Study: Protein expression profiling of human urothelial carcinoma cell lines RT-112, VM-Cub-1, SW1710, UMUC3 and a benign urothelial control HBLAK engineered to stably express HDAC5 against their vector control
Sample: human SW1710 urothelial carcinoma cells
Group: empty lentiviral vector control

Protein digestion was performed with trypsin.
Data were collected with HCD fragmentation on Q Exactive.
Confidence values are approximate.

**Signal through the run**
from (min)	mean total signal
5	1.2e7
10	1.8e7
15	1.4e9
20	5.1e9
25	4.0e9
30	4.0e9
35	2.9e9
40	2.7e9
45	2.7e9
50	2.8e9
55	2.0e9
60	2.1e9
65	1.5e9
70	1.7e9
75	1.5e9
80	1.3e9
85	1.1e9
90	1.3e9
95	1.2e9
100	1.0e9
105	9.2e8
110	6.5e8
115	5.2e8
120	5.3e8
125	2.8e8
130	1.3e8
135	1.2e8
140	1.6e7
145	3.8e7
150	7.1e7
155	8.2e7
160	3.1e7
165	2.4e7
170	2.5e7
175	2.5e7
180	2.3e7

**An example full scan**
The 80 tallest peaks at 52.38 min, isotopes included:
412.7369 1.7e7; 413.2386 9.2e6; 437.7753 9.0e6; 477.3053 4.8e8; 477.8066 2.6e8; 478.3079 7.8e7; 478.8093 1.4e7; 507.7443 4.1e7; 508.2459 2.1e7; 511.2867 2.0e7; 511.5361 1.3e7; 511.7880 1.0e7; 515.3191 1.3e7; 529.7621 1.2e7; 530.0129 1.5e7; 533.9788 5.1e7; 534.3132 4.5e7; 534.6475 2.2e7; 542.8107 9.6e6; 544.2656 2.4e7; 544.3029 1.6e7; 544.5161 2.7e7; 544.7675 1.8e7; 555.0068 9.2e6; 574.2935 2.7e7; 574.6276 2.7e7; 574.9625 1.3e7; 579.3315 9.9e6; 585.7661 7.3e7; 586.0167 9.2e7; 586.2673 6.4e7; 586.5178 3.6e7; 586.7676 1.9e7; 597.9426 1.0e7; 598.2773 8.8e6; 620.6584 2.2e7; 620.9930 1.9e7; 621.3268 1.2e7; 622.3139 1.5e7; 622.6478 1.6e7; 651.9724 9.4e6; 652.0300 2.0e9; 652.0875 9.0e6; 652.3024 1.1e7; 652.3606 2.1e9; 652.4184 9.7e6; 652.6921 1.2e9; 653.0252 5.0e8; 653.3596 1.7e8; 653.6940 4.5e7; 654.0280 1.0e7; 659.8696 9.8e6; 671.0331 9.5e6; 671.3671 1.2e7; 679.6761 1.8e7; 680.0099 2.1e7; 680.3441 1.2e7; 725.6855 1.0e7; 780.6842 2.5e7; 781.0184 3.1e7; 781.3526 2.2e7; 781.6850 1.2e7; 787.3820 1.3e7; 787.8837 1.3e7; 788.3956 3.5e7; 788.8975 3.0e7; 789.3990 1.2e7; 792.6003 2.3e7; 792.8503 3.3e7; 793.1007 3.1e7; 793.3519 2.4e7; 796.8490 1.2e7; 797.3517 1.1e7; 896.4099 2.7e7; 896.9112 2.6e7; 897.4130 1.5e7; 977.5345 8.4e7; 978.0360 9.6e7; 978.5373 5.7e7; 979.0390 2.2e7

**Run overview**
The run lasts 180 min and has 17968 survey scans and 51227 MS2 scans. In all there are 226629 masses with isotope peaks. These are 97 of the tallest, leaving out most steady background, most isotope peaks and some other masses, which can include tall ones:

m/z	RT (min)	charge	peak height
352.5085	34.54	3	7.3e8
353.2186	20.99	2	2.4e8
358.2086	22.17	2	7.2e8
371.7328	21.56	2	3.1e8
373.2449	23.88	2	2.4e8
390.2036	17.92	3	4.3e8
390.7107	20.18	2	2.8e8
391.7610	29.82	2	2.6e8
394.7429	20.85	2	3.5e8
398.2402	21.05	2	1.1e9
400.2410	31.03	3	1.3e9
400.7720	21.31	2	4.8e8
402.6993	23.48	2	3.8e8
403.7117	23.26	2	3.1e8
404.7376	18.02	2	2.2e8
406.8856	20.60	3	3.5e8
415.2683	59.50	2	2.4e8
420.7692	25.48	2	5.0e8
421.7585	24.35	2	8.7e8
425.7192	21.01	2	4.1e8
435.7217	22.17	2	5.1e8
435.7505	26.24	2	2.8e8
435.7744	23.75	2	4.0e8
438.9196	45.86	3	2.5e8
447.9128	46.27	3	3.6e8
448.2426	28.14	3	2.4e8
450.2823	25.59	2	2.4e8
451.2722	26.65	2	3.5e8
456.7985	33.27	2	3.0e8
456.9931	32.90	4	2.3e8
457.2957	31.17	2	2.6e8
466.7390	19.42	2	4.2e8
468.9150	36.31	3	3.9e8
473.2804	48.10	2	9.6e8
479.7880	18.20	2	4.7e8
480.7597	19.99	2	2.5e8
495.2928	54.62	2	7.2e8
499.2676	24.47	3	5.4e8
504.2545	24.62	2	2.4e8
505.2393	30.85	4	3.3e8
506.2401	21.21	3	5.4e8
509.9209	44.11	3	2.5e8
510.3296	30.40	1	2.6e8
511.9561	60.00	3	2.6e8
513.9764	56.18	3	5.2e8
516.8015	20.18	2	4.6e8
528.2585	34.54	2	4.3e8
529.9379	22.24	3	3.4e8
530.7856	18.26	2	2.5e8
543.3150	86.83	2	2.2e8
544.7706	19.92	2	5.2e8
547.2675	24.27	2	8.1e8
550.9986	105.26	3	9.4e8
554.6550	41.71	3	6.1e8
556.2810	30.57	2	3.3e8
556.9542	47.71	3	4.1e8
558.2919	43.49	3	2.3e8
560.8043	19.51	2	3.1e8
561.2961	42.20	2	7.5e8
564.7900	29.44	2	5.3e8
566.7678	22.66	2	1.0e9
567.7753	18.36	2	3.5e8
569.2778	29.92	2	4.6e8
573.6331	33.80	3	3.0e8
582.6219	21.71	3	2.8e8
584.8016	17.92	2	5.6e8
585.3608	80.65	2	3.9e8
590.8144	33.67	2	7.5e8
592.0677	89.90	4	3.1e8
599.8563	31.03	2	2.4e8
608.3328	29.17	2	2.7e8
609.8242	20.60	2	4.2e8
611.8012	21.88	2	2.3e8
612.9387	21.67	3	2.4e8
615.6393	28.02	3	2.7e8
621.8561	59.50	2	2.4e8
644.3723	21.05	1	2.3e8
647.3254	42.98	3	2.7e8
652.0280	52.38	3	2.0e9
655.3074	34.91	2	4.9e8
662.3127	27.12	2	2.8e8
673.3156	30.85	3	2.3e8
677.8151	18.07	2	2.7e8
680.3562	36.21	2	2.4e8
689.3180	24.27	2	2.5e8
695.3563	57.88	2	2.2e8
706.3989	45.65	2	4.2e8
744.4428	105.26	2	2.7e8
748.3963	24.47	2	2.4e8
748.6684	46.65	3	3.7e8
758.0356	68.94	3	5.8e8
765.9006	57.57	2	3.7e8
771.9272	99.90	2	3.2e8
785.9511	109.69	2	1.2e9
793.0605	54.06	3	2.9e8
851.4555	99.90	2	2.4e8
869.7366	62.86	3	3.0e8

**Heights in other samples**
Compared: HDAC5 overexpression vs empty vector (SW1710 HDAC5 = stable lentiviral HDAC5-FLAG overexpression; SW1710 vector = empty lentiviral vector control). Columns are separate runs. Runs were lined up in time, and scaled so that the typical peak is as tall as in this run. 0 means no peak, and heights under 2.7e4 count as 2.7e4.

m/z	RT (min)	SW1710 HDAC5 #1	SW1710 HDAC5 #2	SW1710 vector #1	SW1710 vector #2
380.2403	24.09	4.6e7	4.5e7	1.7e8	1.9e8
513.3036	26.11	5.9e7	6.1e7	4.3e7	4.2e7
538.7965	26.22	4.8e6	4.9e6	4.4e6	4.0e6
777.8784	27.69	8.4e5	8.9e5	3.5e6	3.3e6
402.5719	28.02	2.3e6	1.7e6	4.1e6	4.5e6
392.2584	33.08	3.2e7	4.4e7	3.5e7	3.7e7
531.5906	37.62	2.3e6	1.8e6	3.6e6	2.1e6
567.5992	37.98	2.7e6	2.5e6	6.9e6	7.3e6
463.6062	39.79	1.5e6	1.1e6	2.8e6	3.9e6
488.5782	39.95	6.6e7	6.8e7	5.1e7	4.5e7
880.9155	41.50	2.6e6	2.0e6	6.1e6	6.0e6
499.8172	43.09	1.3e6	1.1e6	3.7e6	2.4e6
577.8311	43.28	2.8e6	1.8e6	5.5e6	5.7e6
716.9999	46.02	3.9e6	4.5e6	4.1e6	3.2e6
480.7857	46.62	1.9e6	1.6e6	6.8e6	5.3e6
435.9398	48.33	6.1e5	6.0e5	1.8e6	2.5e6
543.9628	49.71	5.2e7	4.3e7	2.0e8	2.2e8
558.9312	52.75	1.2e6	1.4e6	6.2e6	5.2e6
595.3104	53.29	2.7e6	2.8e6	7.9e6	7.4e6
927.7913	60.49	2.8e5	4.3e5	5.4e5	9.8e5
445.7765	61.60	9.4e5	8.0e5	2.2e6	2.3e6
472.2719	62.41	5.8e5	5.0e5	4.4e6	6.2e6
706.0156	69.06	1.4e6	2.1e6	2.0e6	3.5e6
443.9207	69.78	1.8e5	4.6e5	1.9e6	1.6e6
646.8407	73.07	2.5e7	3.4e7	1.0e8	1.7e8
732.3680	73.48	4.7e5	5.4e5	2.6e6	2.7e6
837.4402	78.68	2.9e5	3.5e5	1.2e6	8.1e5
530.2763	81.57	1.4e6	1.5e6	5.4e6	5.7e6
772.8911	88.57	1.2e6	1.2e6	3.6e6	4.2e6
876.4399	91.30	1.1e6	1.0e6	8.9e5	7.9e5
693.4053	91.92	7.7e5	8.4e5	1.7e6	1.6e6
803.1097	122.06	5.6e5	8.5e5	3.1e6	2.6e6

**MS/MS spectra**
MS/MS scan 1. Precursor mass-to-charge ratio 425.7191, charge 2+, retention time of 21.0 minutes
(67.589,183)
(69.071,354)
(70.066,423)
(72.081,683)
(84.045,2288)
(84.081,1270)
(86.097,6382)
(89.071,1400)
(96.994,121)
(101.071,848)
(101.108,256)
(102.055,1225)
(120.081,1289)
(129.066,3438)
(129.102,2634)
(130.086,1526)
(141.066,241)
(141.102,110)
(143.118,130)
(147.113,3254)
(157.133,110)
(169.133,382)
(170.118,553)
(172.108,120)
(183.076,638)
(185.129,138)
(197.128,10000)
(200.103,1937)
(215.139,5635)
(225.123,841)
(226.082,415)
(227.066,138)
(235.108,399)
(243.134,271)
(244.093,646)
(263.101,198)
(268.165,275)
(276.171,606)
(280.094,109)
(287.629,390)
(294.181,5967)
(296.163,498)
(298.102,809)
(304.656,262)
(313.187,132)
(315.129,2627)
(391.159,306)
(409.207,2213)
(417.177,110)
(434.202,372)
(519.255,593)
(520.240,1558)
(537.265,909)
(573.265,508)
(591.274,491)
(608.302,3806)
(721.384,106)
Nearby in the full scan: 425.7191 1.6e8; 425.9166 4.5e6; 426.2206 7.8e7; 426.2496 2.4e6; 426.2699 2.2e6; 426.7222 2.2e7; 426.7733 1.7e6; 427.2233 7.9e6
Matched peaks:
  84.05 Imm-E-H2O
  84.08 Imm-K-NH3
  86.10 Imm-L/I
  101.07 Imm-Q
  101.11 Imm-K
  102.06 a_1
  120.08 Imm-F
  129.10 y_1-H2O
  130.09 y_1-NH3
  147.11 y_1
  157.13 IA-CO internal
  172.11 AQ-CO internal
  185.13 IA internal
  200.10 AQ internal
  215.14 a_2
  225.12 b_2-H2O
  235.11 DF-CO internal
  243.13 b_2
  244.09 QD internal
  263.10 DF internal
  276.17 y_2-H2O
  294.18 y_2
  296.16 b_3-H2O
  304.66 y_5²⁺
  313.19 IAQ internal
  315.13 AQD internal
  391.16 QDF internal
  409.21 y_3
  519.26 y_4-H2O
  520.24 y_4-NH3
  537.27 y_4
  591.27 y_5-NH3
  608.30 y_5
  721.38 y_6
Likeliest peptide: EIAQDFK
How sure: confident

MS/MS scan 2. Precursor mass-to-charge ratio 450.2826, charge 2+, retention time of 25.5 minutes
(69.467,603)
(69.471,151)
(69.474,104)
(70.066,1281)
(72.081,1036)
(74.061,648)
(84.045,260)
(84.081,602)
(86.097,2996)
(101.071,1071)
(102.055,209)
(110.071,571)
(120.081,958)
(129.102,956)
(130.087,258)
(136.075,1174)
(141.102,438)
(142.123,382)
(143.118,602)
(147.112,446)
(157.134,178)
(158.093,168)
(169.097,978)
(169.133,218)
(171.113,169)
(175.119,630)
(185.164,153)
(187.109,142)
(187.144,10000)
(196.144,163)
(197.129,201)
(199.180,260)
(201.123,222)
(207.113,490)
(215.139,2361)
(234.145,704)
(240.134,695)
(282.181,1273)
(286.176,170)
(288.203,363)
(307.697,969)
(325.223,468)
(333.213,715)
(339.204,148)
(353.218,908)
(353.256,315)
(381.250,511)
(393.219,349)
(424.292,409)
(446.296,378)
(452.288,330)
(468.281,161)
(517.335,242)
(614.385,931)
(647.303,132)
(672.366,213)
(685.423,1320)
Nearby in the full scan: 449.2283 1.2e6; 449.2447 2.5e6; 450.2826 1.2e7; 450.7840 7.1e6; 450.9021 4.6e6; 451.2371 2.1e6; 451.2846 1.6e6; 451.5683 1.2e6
Matched peaks:
  70.07 Imm-P
  72.08 Imm-V
  74.06 a_1
  84.08 Imm-K-NH3
  86.10 Imm-L/I
  129.10 y_1-H2O
  130.09 y_1-NH3
  141.10 AP-CO internal
  147.11 y_1
  169.10 AP internal
  187.11 VS internal
  187.14 a_2
  197.13 b_2-H2O
  215.14 b_2
  234.15 y_2
  240.13 APA internal
  282.18 IAP internal
  286.18 b_3
  307.70 y_6²⁺
  333.21 y_3
  353.22 IAPA internal
  381.25 PALV internal
  446.30 y_4
  468.28 PALVS internal
  517.34 y_5
  614.39 y_6
  685.42 y_7
Likeliest peptide: TIAPALVSK
How sure: confident

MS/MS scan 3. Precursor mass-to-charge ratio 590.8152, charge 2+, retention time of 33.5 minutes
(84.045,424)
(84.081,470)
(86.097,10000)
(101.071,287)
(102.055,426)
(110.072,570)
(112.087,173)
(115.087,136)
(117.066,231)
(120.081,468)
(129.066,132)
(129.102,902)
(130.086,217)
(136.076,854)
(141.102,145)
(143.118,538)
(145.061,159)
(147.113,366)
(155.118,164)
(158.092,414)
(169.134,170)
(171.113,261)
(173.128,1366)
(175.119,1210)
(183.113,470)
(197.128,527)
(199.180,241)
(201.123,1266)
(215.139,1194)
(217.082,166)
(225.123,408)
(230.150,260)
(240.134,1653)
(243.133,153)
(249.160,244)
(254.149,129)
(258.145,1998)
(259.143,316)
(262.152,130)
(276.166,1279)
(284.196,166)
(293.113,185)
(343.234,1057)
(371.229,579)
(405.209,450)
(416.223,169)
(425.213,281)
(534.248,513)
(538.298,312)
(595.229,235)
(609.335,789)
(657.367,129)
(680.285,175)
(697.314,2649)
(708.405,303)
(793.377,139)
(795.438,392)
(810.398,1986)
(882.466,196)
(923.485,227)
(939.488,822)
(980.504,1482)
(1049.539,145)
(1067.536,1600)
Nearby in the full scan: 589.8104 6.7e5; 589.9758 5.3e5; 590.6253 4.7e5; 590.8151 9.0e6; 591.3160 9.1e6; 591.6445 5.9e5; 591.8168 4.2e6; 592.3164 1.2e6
Matched peaks:
  84.05 Imm-E-H2O
  86.10 Imm-L/I
  102.06 Imm-E
  112.09 Imm-R-NH3
  117.07 SG-CO internal
  136.08 Imm-Y
  143.12 GL-CO internal
  145.06 SG internal
  158.09 y_1-NH3
  171.11 GL internal
  173.13 a_2
  175.12 y_1
  183.11 b_2-H2O
  201.12 b_2
  230.15 a_3
  240.13 b_3-H2O
  258.15 b_3
  259.14 y_2-NH3
  276.17 y_2
  284.20 GLI internal
  293.11 YE internal
  343.23 a_4
  371.23 b_4
  405.21 y_3
  534.25 y_4
  680.29 y_5-NH3
  697.31 y_5
  793.38 y_6-NH3
  810.40 y_6
  923.49 y_7
  980.50 y_8
  1067.54 y_9
Likeliest peptide: ISGLIYEETR
How sure: confident
Further peaks fit a co-eluting peptide: ELGSSVALYSR, 2+, precursor 591.31. Ions: b_2 243.13, y_2 262.15, y_3 425.21, y_4 538.30, y_5 609.34, y_6 708.41, y_7 795.44, y_8 882.47, y_9 939.49

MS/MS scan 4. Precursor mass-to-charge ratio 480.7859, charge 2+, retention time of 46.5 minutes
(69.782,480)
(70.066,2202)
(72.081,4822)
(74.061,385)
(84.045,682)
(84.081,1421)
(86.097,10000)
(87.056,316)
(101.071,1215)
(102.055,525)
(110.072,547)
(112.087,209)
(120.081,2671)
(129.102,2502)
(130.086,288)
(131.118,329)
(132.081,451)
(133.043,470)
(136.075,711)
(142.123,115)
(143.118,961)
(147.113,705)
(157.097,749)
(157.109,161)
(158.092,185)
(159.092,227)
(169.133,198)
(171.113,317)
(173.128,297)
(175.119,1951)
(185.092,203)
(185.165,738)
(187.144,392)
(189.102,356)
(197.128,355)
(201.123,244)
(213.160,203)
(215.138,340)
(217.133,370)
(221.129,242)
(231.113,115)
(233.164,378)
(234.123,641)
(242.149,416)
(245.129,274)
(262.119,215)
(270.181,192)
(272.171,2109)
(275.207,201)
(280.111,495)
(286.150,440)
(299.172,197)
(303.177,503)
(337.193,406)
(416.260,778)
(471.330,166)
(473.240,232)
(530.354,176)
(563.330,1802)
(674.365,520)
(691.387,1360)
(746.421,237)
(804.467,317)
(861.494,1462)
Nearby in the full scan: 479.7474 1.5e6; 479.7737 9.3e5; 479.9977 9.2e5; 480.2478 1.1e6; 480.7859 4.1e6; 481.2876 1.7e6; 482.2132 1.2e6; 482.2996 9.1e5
Matched peaks:
  72.08 Imm-V
  84.05 Imm-Q-NH3
  86.10 Imm-L/I
  101.07 Imm-Q
  112.09 Imm-R-NH3
  120.08 Imm-F
  129.10 a_2
  143.12 GL-CO internal
  157.10 b_2
  157.11 y_1-H2O
  158.09 y_1-NH3
  171.11 GL internal
  175.12 y_1
  242.15 LQ internal
  270.18 b_3
  286.15 y_2-NH3
  299.17 GLQ internal
  303.18 y_2
  416.26 y_3
  563.33 y_4
  674.37 y_5-NH3
  691.39 y_5
  804.47 y_6
  861.49 y_7
Likeliest peptide: VGLQFLQR
How sure: confident

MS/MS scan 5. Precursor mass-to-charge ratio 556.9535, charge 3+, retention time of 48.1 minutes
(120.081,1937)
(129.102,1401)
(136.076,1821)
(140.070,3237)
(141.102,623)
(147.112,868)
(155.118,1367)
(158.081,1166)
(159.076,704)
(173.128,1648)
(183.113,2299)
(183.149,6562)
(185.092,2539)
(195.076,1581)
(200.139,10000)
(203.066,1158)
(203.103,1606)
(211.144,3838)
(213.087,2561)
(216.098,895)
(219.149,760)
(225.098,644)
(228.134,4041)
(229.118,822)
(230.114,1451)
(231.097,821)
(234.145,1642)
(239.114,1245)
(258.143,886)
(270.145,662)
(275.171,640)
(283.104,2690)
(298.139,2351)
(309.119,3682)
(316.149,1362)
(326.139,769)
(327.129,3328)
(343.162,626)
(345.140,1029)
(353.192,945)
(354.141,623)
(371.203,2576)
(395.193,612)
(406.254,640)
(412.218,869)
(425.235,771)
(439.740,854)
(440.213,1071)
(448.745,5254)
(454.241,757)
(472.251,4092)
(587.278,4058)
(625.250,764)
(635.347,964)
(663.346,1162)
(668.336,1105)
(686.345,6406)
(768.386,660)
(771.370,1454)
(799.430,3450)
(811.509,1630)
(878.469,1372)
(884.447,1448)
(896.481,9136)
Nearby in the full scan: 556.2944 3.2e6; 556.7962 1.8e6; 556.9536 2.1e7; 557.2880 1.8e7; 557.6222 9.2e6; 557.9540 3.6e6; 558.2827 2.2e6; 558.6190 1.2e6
Matched peaks:
  129.10 y_1-H2O
  147.11 y_1
  183.15 LP-CO internal
  200.14 NL-CO internal
  203.07 DS internal
  203.10 a_2
  211.14 LP internal
  213.09 b_2-H2O
  216.10 TN internal
  225.10 HS internal
  228.13 NL internal
  229.12 LD internal
  231.10 b_2
  234.15 y_2
  239.11 TH internal
  298.14 LDS-H2O internal
  316.15 LDS internal
  327.13 b_3-H2O
  343.16 NLD internal
  345.14 b_3
  353.19 y_3-H2O
  354.14 DTH internal
  371.20 y_3
  439.74 y_8-H2O²⁺
  440.21 b_4-H2O
  448.75 y_8²⁺
  454.24 y_4-H2O
  472.25 y_4
  587.28 y_5
  663.35 PLVDTH internal
  668.34 y_6-H2O
  686.35 y_6
  799.43 y_7
  878.47 y_8-H2O
  896.48 y_8
Likeliest peptide: ETNLDSLPLVDTHSK
How sure: confident

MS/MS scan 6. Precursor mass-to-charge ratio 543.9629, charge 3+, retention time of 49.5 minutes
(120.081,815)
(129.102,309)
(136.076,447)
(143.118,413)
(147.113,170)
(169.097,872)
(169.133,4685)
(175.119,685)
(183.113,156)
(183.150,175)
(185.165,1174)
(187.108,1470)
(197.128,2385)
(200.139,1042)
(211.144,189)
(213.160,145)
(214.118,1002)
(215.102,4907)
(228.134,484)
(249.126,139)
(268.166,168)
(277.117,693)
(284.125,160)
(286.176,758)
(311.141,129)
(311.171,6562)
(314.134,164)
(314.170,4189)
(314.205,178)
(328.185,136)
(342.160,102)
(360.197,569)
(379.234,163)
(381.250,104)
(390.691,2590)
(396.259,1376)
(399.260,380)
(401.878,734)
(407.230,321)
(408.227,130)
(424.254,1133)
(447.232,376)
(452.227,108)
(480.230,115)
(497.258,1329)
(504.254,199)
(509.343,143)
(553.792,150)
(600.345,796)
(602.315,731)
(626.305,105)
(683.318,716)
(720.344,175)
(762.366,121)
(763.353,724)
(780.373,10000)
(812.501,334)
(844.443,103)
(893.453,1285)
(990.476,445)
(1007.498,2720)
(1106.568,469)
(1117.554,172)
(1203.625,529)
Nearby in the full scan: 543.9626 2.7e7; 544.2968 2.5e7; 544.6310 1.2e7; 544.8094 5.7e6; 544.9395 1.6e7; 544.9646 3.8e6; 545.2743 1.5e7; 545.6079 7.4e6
Matched peaks:
  169.13 PV-CO internal
  175.12 y_1
  183.15 IP-CO internal
  185.17 VI-CO internal
  187.11 a_2
  197.13 PV internal
  200.14 NL-CO internal
  211.14 IP internal
  213.16 VI internal
  214.12 VN internal
  215.10 b_2
  228.13 NL internal
  268.17 LPG internal
  284.13 PGE internal
  286.18 a_3
  311.17 PVN internal
  314.17 b_3
  328.19 DVI internal
  342.16 y_6²⁺
  360.20 y_3
  390.69 y_7²⁺
  424.25 IPVN internal
  447.23 y_8²⁺
  480.23 y_4-NH3
  497.26 y_4
  504.25 y_9²⁺
  553.79 y_10²⁺
  602.32 y_11²⁺
  626.31 y_5
  683.32 y_6
  762.37 y_7-H2O
  763.35 y_7-NH3
  780.37 y_7
  893.45 y_8
  990.48 y_9-NH3
  1007.50 y_9
  1106.57 y_10
  1203.63 y_11
Likeliest peptide: VDVIPVNLPGEHGQR
How sure: confident

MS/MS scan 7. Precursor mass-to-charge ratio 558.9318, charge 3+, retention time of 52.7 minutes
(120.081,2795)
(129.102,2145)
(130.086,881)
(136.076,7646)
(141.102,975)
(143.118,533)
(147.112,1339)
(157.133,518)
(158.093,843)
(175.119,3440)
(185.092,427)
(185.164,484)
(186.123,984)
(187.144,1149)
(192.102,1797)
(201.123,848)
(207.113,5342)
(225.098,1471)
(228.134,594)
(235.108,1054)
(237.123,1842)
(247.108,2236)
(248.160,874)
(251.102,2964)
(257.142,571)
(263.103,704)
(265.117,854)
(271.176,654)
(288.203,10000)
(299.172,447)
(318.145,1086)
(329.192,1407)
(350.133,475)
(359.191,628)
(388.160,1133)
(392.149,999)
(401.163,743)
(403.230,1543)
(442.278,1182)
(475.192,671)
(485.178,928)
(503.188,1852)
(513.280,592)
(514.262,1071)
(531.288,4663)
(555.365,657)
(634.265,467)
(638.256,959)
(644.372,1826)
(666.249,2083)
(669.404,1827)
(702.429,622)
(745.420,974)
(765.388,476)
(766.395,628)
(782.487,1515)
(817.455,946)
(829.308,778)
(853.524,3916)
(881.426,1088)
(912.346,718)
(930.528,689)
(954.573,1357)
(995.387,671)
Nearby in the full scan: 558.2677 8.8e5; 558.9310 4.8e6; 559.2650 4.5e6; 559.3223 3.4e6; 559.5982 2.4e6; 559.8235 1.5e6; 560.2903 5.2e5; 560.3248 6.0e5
Matched peaks:
  136.08 Imm-Y
  158.09 y_1-NH3
  175.12 y_1
  225.10 SH internal
  251.10 a_2
  257.14 y_4-H2O²⁺
  271.18 y_2-NH3
  288.20 y_2
  388.16 YSH internal
  403.23 y_3
  475.19 a_4
  485.18 b_4-H2O
  503.19 b_4
  513.28 y_4-H2O
  514.26 y_4-NH3
  531.29 y_4
  638.26 a_5
  644.37 y_5
  666.25 b_5
  745.42 y_6
  829.31 b_6
  912.35 b_7-H2O
Likeliest peptide: DYSHYYTTIQDLR
How sure: confident
Further peaks fit a co-eluting peptide: YTALNLIGPR, 2+, precursor 559.32. Ions: b_2 265.12, y_3 329.19, y_4 442.28, y_5 555.37, y_6 669.40, y_7 782.49, y_8 853.52, y_9 954.57

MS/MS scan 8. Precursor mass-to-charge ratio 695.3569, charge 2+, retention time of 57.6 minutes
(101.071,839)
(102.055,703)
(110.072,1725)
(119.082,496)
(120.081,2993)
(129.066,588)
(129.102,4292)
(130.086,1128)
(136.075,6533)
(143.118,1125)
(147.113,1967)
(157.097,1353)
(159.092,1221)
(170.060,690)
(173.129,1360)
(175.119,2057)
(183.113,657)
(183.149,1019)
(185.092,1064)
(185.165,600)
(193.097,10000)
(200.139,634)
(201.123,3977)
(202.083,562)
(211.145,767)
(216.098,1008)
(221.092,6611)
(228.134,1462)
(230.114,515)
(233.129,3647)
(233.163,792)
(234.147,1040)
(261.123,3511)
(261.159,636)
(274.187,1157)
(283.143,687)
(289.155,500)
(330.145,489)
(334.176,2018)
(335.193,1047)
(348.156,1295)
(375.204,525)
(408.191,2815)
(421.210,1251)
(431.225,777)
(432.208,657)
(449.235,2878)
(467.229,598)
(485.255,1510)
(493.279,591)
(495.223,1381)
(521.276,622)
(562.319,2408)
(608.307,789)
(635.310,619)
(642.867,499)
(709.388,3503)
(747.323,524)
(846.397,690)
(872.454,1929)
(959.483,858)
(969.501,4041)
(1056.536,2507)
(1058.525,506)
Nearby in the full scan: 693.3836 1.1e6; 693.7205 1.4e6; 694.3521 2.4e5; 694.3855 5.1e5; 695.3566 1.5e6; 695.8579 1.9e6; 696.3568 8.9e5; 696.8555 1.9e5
Matched peaks:
  120.08 Imm-F
  129.10 y_1-H2O
  130.09 y_1-NH3
  136.08 Imm-Y
  147.11 y_1
  157.10 SP-CO internal
  173.13 IS-CO internal
  183.11 IS-H2O internal
  185.09 SP internal
  193.10 a_2
  200.14 IN-CO internal
  201.12 IS internal
  216.10 NT internal
  221.09 b_2
  228.13 IN internal
  233.13 PY-CO internal
  233.16 FI-CO internal
  234.15 y_2
  261.12 PY internal
  261.16 FI internal
  330.15 SPY-H2O internal
  334.18 b_3
  335.19 y_3
  348.16 SPY internal
  375.20 FIN internal
  408.19 PYF internal
  421.21 b_4
  431.23 y_4-H2O
  432.21 y_4-NH3
  449.24 y_4
  485.26 y_8²⁺
  495.22 SPYF internal
  521.28 PYFI internal
  562.32 y_5
  709.39 y_6
  872.45 y_7
  969.50 y_8
  1056.54 y_9
Likeliest peptide: GYISPYFINTSK
How sure: confident

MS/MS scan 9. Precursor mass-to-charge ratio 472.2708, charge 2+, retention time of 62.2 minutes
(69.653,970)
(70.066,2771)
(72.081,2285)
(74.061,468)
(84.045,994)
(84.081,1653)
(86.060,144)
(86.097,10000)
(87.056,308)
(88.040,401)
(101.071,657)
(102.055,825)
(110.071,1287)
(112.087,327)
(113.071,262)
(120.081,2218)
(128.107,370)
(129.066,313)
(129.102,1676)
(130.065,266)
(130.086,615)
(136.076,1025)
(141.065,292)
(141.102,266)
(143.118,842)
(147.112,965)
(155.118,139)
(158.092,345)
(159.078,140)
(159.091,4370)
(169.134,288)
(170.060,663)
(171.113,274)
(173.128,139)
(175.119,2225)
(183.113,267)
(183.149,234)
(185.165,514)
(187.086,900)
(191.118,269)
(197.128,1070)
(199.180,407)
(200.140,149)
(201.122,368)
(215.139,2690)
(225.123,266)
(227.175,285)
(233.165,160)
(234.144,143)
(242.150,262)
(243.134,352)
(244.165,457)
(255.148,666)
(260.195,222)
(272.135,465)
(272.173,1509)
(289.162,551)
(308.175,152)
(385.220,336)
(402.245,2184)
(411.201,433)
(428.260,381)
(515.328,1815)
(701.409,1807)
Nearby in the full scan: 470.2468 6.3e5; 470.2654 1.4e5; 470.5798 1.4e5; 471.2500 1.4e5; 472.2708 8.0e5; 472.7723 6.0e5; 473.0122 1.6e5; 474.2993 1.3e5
Matched peaks:
  84.05 Imm-E-H2O
  86.10 Imm-L/I
  87.06 Imm-N
  102.06 a_1
  112.09 Imm-R-NH3
  158.09 y_1-NH3
  159.09 Imm-W
  175.12 y_1
  199.18 IL-CO internal
  215.14 a_2
  225.12 b_2-H2O
  227.18 IL internal
  243.13 b_2
  272.14 y_2-NH3
  289.16 y_2
  385.22 y_3-NH3
  402.25 y_3
  411.20 b_3-H2O
  515.33 y_4
  701.41 y_5
Likeliest peptide: ELWILNR
How sure: confident

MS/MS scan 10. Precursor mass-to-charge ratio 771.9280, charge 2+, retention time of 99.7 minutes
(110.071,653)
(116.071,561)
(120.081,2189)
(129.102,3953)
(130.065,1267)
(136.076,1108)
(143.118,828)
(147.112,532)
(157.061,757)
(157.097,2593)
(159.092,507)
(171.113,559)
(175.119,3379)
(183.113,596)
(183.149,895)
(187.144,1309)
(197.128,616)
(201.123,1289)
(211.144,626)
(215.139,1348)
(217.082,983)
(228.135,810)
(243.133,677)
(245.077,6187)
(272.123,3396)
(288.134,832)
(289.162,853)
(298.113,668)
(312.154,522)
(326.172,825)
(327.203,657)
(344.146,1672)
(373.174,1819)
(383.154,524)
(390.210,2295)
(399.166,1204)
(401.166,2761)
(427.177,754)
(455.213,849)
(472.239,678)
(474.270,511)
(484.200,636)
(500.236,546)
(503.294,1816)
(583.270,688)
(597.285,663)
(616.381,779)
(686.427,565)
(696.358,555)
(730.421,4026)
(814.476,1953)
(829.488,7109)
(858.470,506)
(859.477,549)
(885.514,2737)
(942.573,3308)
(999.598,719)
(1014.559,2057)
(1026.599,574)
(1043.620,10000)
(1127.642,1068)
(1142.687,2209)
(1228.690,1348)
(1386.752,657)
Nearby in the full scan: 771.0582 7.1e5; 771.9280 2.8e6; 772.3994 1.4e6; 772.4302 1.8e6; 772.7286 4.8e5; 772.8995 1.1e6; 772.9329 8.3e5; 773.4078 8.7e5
Matched peaks:
  129.10 a_2
  157.10 b_2
  175.12 y_1
  183.11 VT-H2O internal
  187.14 TI-CO internal
  197.13 TI-H2O internal
  201.12 VT internal
  215.14 TI internal
  217.08 DE-CO internal
  228.14 NI internal
  245.08 DE internal
  272.12 b_3
  289.16 y_2
  327.20 IVN internal
  344.15 VDE internal
  373.17 a_4
  383.15 b_4-H2O
  390.21 y_3
  401.17 b_4
  472.24 a_5
  500.24 b_5
  503.29 y_4
  583.27 b_6-H2O
  616.38 y_5
  696.36 b_7-H2O
  730.42 y_6
  829.49 y_7
  942.57 y_8
  1026.60 y_9-NH3
  1043.62 y_9
  1142.69 y_10
  1386.75 y_12
Likeliest peptide: GVDEVTIVNILTNR
How sure: confident

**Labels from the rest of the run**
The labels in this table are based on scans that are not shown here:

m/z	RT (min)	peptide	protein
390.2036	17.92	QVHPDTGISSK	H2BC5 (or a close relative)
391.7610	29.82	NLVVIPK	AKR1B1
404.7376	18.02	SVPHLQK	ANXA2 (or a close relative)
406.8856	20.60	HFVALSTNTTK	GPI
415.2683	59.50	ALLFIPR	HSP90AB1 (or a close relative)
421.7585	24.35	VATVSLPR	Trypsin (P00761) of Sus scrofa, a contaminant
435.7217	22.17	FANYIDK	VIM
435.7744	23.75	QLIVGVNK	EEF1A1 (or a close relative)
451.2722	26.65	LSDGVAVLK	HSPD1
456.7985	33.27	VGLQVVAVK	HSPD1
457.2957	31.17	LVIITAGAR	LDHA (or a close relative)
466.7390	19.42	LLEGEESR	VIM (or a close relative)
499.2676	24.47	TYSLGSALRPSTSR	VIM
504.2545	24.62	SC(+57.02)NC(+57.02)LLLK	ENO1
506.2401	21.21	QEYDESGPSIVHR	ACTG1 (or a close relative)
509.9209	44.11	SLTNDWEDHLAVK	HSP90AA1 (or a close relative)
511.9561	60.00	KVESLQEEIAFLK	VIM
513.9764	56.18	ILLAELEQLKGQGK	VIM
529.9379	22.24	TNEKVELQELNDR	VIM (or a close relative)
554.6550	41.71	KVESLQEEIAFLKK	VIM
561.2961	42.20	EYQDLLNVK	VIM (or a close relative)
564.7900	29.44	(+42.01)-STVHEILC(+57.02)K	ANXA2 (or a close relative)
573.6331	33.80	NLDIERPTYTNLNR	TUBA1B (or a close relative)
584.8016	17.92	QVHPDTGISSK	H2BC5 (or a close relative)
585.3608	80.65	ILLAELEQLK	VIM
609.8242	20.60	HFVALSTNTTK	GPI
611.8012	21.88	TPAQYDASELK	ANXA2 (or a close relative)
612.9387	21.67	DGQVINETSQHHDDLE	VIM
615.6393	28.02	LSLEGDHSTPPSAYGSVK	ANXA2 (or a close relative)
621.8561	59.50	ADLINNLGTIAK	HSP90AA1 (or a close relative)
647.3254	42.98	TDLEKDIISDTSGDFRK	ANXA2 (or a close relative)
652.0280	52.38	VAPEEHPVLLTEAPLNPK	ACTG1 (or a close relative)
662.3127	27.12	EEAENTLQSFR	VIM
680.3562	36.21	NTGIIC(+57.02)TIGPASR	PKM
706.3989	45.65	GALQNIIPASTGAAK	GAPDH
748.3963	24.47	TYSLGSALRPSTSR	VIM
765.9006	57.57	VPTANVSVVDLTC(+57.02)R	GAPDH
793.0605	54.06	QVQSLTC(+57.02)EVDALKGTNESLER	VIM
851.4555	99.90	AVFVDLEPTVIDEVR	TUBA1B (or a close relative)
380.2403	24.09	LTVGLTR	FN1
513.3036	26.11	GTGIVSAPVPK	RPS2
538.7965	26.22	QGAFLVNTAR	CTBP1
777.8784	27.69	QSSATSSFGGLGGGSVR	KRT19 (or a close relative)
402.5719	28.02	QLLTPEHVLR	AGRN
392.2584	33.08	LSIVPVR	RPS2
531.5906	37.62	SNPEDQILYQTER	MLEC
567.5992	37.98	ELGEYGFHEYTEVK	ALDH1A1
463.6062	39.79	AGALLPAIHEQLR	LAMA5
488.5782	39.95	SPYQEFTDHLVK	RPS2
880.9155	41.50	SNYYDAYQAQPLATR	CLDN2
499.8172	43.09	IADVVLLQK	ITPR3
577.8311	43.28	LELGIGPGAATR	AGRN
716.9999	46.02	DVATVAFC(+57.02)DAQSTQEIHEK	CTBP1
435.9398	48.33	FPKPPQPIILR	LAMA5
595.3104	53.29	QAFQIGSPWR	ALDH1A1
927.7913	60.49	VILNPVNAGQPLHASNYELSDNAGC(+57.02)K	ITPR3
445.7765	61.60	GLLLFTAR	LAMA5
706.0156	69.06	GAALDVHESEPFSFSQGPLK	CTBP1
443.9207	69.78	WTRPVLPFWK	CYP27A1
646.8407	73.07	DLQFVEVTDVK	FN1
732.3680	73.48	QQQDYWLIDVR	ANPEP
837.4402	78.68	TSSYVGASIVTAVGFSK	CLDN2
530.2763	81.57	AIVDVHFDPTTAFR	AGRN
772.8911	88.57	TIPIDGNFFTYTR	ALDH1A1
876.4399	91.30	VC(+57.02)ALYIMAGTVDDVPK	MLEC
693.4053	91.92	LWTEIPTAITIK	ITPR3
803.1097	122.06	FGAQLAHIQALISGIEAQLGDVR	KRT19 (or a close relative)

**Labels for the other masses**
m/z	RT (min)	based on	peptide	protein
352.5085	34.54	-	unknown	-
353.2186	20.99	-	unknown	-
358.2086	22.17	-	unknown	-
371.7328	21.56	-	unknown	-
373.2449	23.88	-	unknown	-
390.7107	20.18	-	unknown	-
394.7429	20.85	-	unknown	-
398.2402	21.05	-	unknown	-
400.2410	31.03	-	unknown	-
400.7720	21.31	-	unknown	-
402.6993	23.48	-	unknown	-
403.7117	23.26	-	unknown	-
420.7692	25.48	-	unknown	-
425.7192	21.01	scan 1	EIAQDFK	H3C1 (or a close relative)
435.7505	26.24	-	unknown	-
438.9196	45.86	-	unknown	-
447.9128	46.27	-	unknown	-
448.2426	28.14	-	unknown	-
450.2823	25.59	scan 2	TIAPALVSK	ENO1
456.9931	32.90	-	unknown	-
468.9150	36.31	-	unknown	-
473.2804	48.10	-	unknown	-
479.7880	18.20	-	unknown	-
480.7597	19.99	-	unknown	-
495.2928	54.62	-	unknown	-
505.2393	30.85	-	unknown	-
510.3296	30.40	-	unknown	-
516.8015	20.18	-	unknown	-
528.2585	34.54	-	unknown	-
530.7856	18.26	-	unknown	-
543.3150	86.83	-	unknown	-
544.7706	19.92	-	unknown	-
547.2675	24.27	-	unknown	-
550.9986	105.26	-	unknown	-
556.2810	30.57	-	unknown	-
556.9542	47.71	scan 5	ETNLDSLPLVDTHSK	VIM
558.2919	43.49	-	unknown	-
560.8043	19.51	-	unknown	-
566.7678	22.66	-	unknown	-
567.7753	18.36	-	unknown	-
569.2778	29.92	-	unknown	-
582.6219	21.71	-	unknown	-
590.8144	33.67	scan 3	ISGLIYEETR	H4C1
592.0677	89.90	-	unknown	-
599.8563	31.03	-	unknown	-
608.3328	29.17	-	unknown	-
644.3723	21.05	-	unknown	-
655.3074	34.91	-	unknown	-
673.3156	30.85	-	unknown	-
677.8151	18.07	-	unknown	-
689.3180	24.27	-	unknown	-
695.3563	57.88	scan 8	GYISPYFINTSK	HSPD1
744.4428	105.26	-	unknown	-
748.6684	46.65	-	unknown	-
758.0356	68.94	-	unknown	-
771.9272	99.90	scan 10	GVDEVTIVNILTNR	ANXA2
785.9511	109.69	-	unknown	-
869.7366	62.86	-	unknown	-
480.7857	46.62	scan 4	VGLQFLQR	CYP27A1
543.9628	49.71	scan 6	VDVIPVNLPGEHGQR	FN1
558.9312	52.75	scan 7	DYSHYYTTIQDLR	KRT19 (or a close relative)
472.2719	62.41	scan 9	ELWILNR	ANPEP

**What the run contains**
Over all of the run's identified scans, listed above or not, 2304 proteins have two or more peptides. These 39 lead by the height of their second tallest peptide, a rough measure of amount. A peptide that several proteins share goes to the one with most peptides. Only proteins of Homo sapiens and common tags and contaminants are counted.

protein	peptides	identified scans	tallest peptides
Actin, cytoplasmic 2 (ACTG1, P63261)	30	92	2.0e9 1.1e9 5.4e8
Elongation factor 1-alpha 1 (EEF1A1, P68104) (or a close relative)	19	48	1.1e9 7.9e8 5.5e8
Vimentin (VIM, P08670)	54	194	8.4e8 7.5e8 6.1e8
Histone H4 (H4C1, P62805)	11	37	7.5e8 5.9e8 6.4e7
Histone H2B type 1-D (H2BC5, P58876) (or a close relative)	6	26	1.8e9 5.6e8 2.5e7
Histone H2A type 1-D (H2AC7, P20671) (or a close relative)	4	13	1.2e9 5.1e8 1.9e8
Histone H3.1 (H3C1, P68431)	8	11	9.2e8 4.1e8 4.4e7
Glyceraldehyde-3-phosphate dehydrogenase (GAPDH, P04406)	21	55	4.2e8 3.7e8 2.0e8
Annexin A2 (ANXA2, P07355)	29	74	5.3e8 3.2e8 2.7e8
60 kDa heat shock protein, mitochondrial (HSPD1, P10809)	35	98	3.5e8 3.0e8 2.6e8
Pyruvate kinase PKM (PKM, P14618)	34	74	4.4e8 2.8e8 2.4e8
Tubulin alpha-1B chain (TUBA1B, P68363) (or a close relative)	25	67	3.0e8 2.7e8 2.4e8
Heat shock protein HSP 90-alpha (HSP90AA1, P07900)	37	77	2.5e8 2.4e8 2.0e8
Alpha-enolase (ENO1, P06733)	32	64	2.4e8 2.4e8 1.8e8
Heat shock protein HSP 90-beta (HSP90AB1, P08238)	24	46	2.4e8 2.1e8 1.9e8
L-lactate dehydrogenase A chain (LDHA, P00338)	19	36	2.6e8 2.1e8 1.6e8
Aldo-keto reductase family 1 member B1 (AKR1B1, P15121)	19	24	2.6e8 2.1e8 1.7e8
Heterogeneous nuclear ribonucleoproteins A2/B1 (HNRNPA2B1, P22626)	27	48	2.1e8 2.0e8 1.3e8
Fibronectin (FN1, P02751)	77	133	2.0e8 1.7e8 1.1e8
Heat shock cognate 71 kDa protein (HSPA8, P11142)	30	56	1.9e8 1.7e8 1.3e8
Peroxiredoxin-1 (PRDX1, Q06830)	11	18	1.8e8 1.7e8 1.6e8
L-lactate dehydrogenase B chain (LDHB, P07195)	15	31	2.1e8 1.6e8 1.4e8
Cathepsin D (CTSD, P07339)	17	25	1.6e8 1.6e8 9.8e7
Endoplasmin (HSP90B1, P14625)	32	51	1.6e8 1.4e8 1.3e8
Nucleolin (NCL, P19338)	26	37	1.5e8 1.3e8 8.7e7
Ubiquitin-ribosomal protein eS31 fusion protein (RPS27A, P62979)	6	11	2.1e8 1.3e8 3.5e7
Tubulin beta chain (TUBB, P07437)	24	48	1.5e8 1.2e8 1.1e8
ATP synthase F(1) complex subunit alpha, mitochondrial (ATP5F1A, P25705)	23	45	1.4e8 1.2e8 1.1e8
Fructose-bisphosphate aldolase A (ALDOA, P04075)	25	41	1.6e8 1.2e8 1.1e8
Elongation factor 1-delta (EEF1D, P29692)	11	12	1.3e8 1.2e8 5.5e7
ADP/ATP translocase 2 (SLC25A5, P05141)	17	29	1.2e8 1.1e8 1.1e8
Heterogeneous nuclear ribonucleoproteins C1/C2 (HNRNPC, P07910)	11	23	1.2e8 1.1e8 6.8e7
ATP synthase F(1) complex subunit beta, mitochondrial (ATP5F1B, P06576)	17	46	2.1e8 1.0e8 8.6e7
Heterogeneous nuclear ribonucleoprotein K (HNRNPK, P61978)	18	41	1.0e8 1.0e8 8.7e7
Endoplasmic reticulum chaperone BiP (HSPA5, P11021)	29	55	1.1e8 9.9e7 8.4e7
Elongation factor 2 (EEF2, P13639)	37	59	1.2e8 9.8e7 7.3e7
Glutaminase kidney isoform, mitochondrial (GLS, O94925)	17	29	1.6e8 9.8e7 3.3e7
Heterogeneous nuclear ribonucleoprotein A1 (HNRNPA1, P09651)	21	38	1.5e8 9.6e7 7.5e7
Heat shock protein beta-1 (HSPB1, P04792)	15	29	1.4e8 8.7e7 7.0e7

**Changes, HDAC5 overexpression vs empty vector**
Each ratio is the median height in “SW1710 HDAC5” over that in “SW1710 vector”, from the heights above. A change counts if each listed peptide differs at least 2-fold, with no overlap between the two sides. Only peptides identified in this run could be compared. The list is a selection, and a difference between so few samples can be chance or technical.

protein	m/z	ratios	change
Small ribosomal subunit protein uS5 (RPS2, P15880)	488.5782, 513.3036, 392.2584	1.4, 1.4, 1.1	no clear difference
C-terminal-binding protein 1 (CTBP1, Q13363)	538.7965, 716.9999, 706.0156	1.2, 1.2, 0.64	no clear difference
Malectin (MLEC, Q14165)	531.5906, 876.4399	0.72, 1.2	no clear difference
Inositol 1,4,5-trisphosphate-gated calcium channel ITPR3 (ITPR3, Q14573)	499.8172, 693.4053, 927.7913	0.39, 0.49, 0.47	down in SW1710 HDAC5
Agrin (AGRN, O00468)	577.8311, 530.2763, 402.5719	0.41, 0.26, 0.47	down in SW1710 HDAC5
Laminin subunit alpha-5 (LAMA5, O15230)	463.6062, 445.7765, 435.9398	0.39, 0.39, 0.28	down in SW1710 HDAC5
Aldehyde dehydrogenase 1A1 (ALDH1A1, P00352)	595.3104, 567.5992, 772.8911	0.36, 0.37, 0.31	down in SW1710 HDAC5
Claudin-2 (CLDN2, P57739)	880.9155, 837.4402	0.38, 0.32	down in SW1710 HDAC5
Keratin, type I cytoskeletal 19 (KRT19, P08727)	558.9312, 777.8784, 803.1097	0.23, 0.254, 0.247	down in SW1710 HDAC5
Sterol 26-hydroxylase, mitochondrial (CYP27A1, Q02318)	480.7857, 443.9207	0.29, 0.18	down in SW1710 HDAC5
Fibronectin (FN1, P02751)	543.9628, 380.2403, 646.8407	0.23, 0.253, 0.22	down in SW1710 HDAC5
Aminopeptidase N (ANPEP, P15144)	472.2719, 732.3680	0.1, 0.19	down in SW1710 HDAC5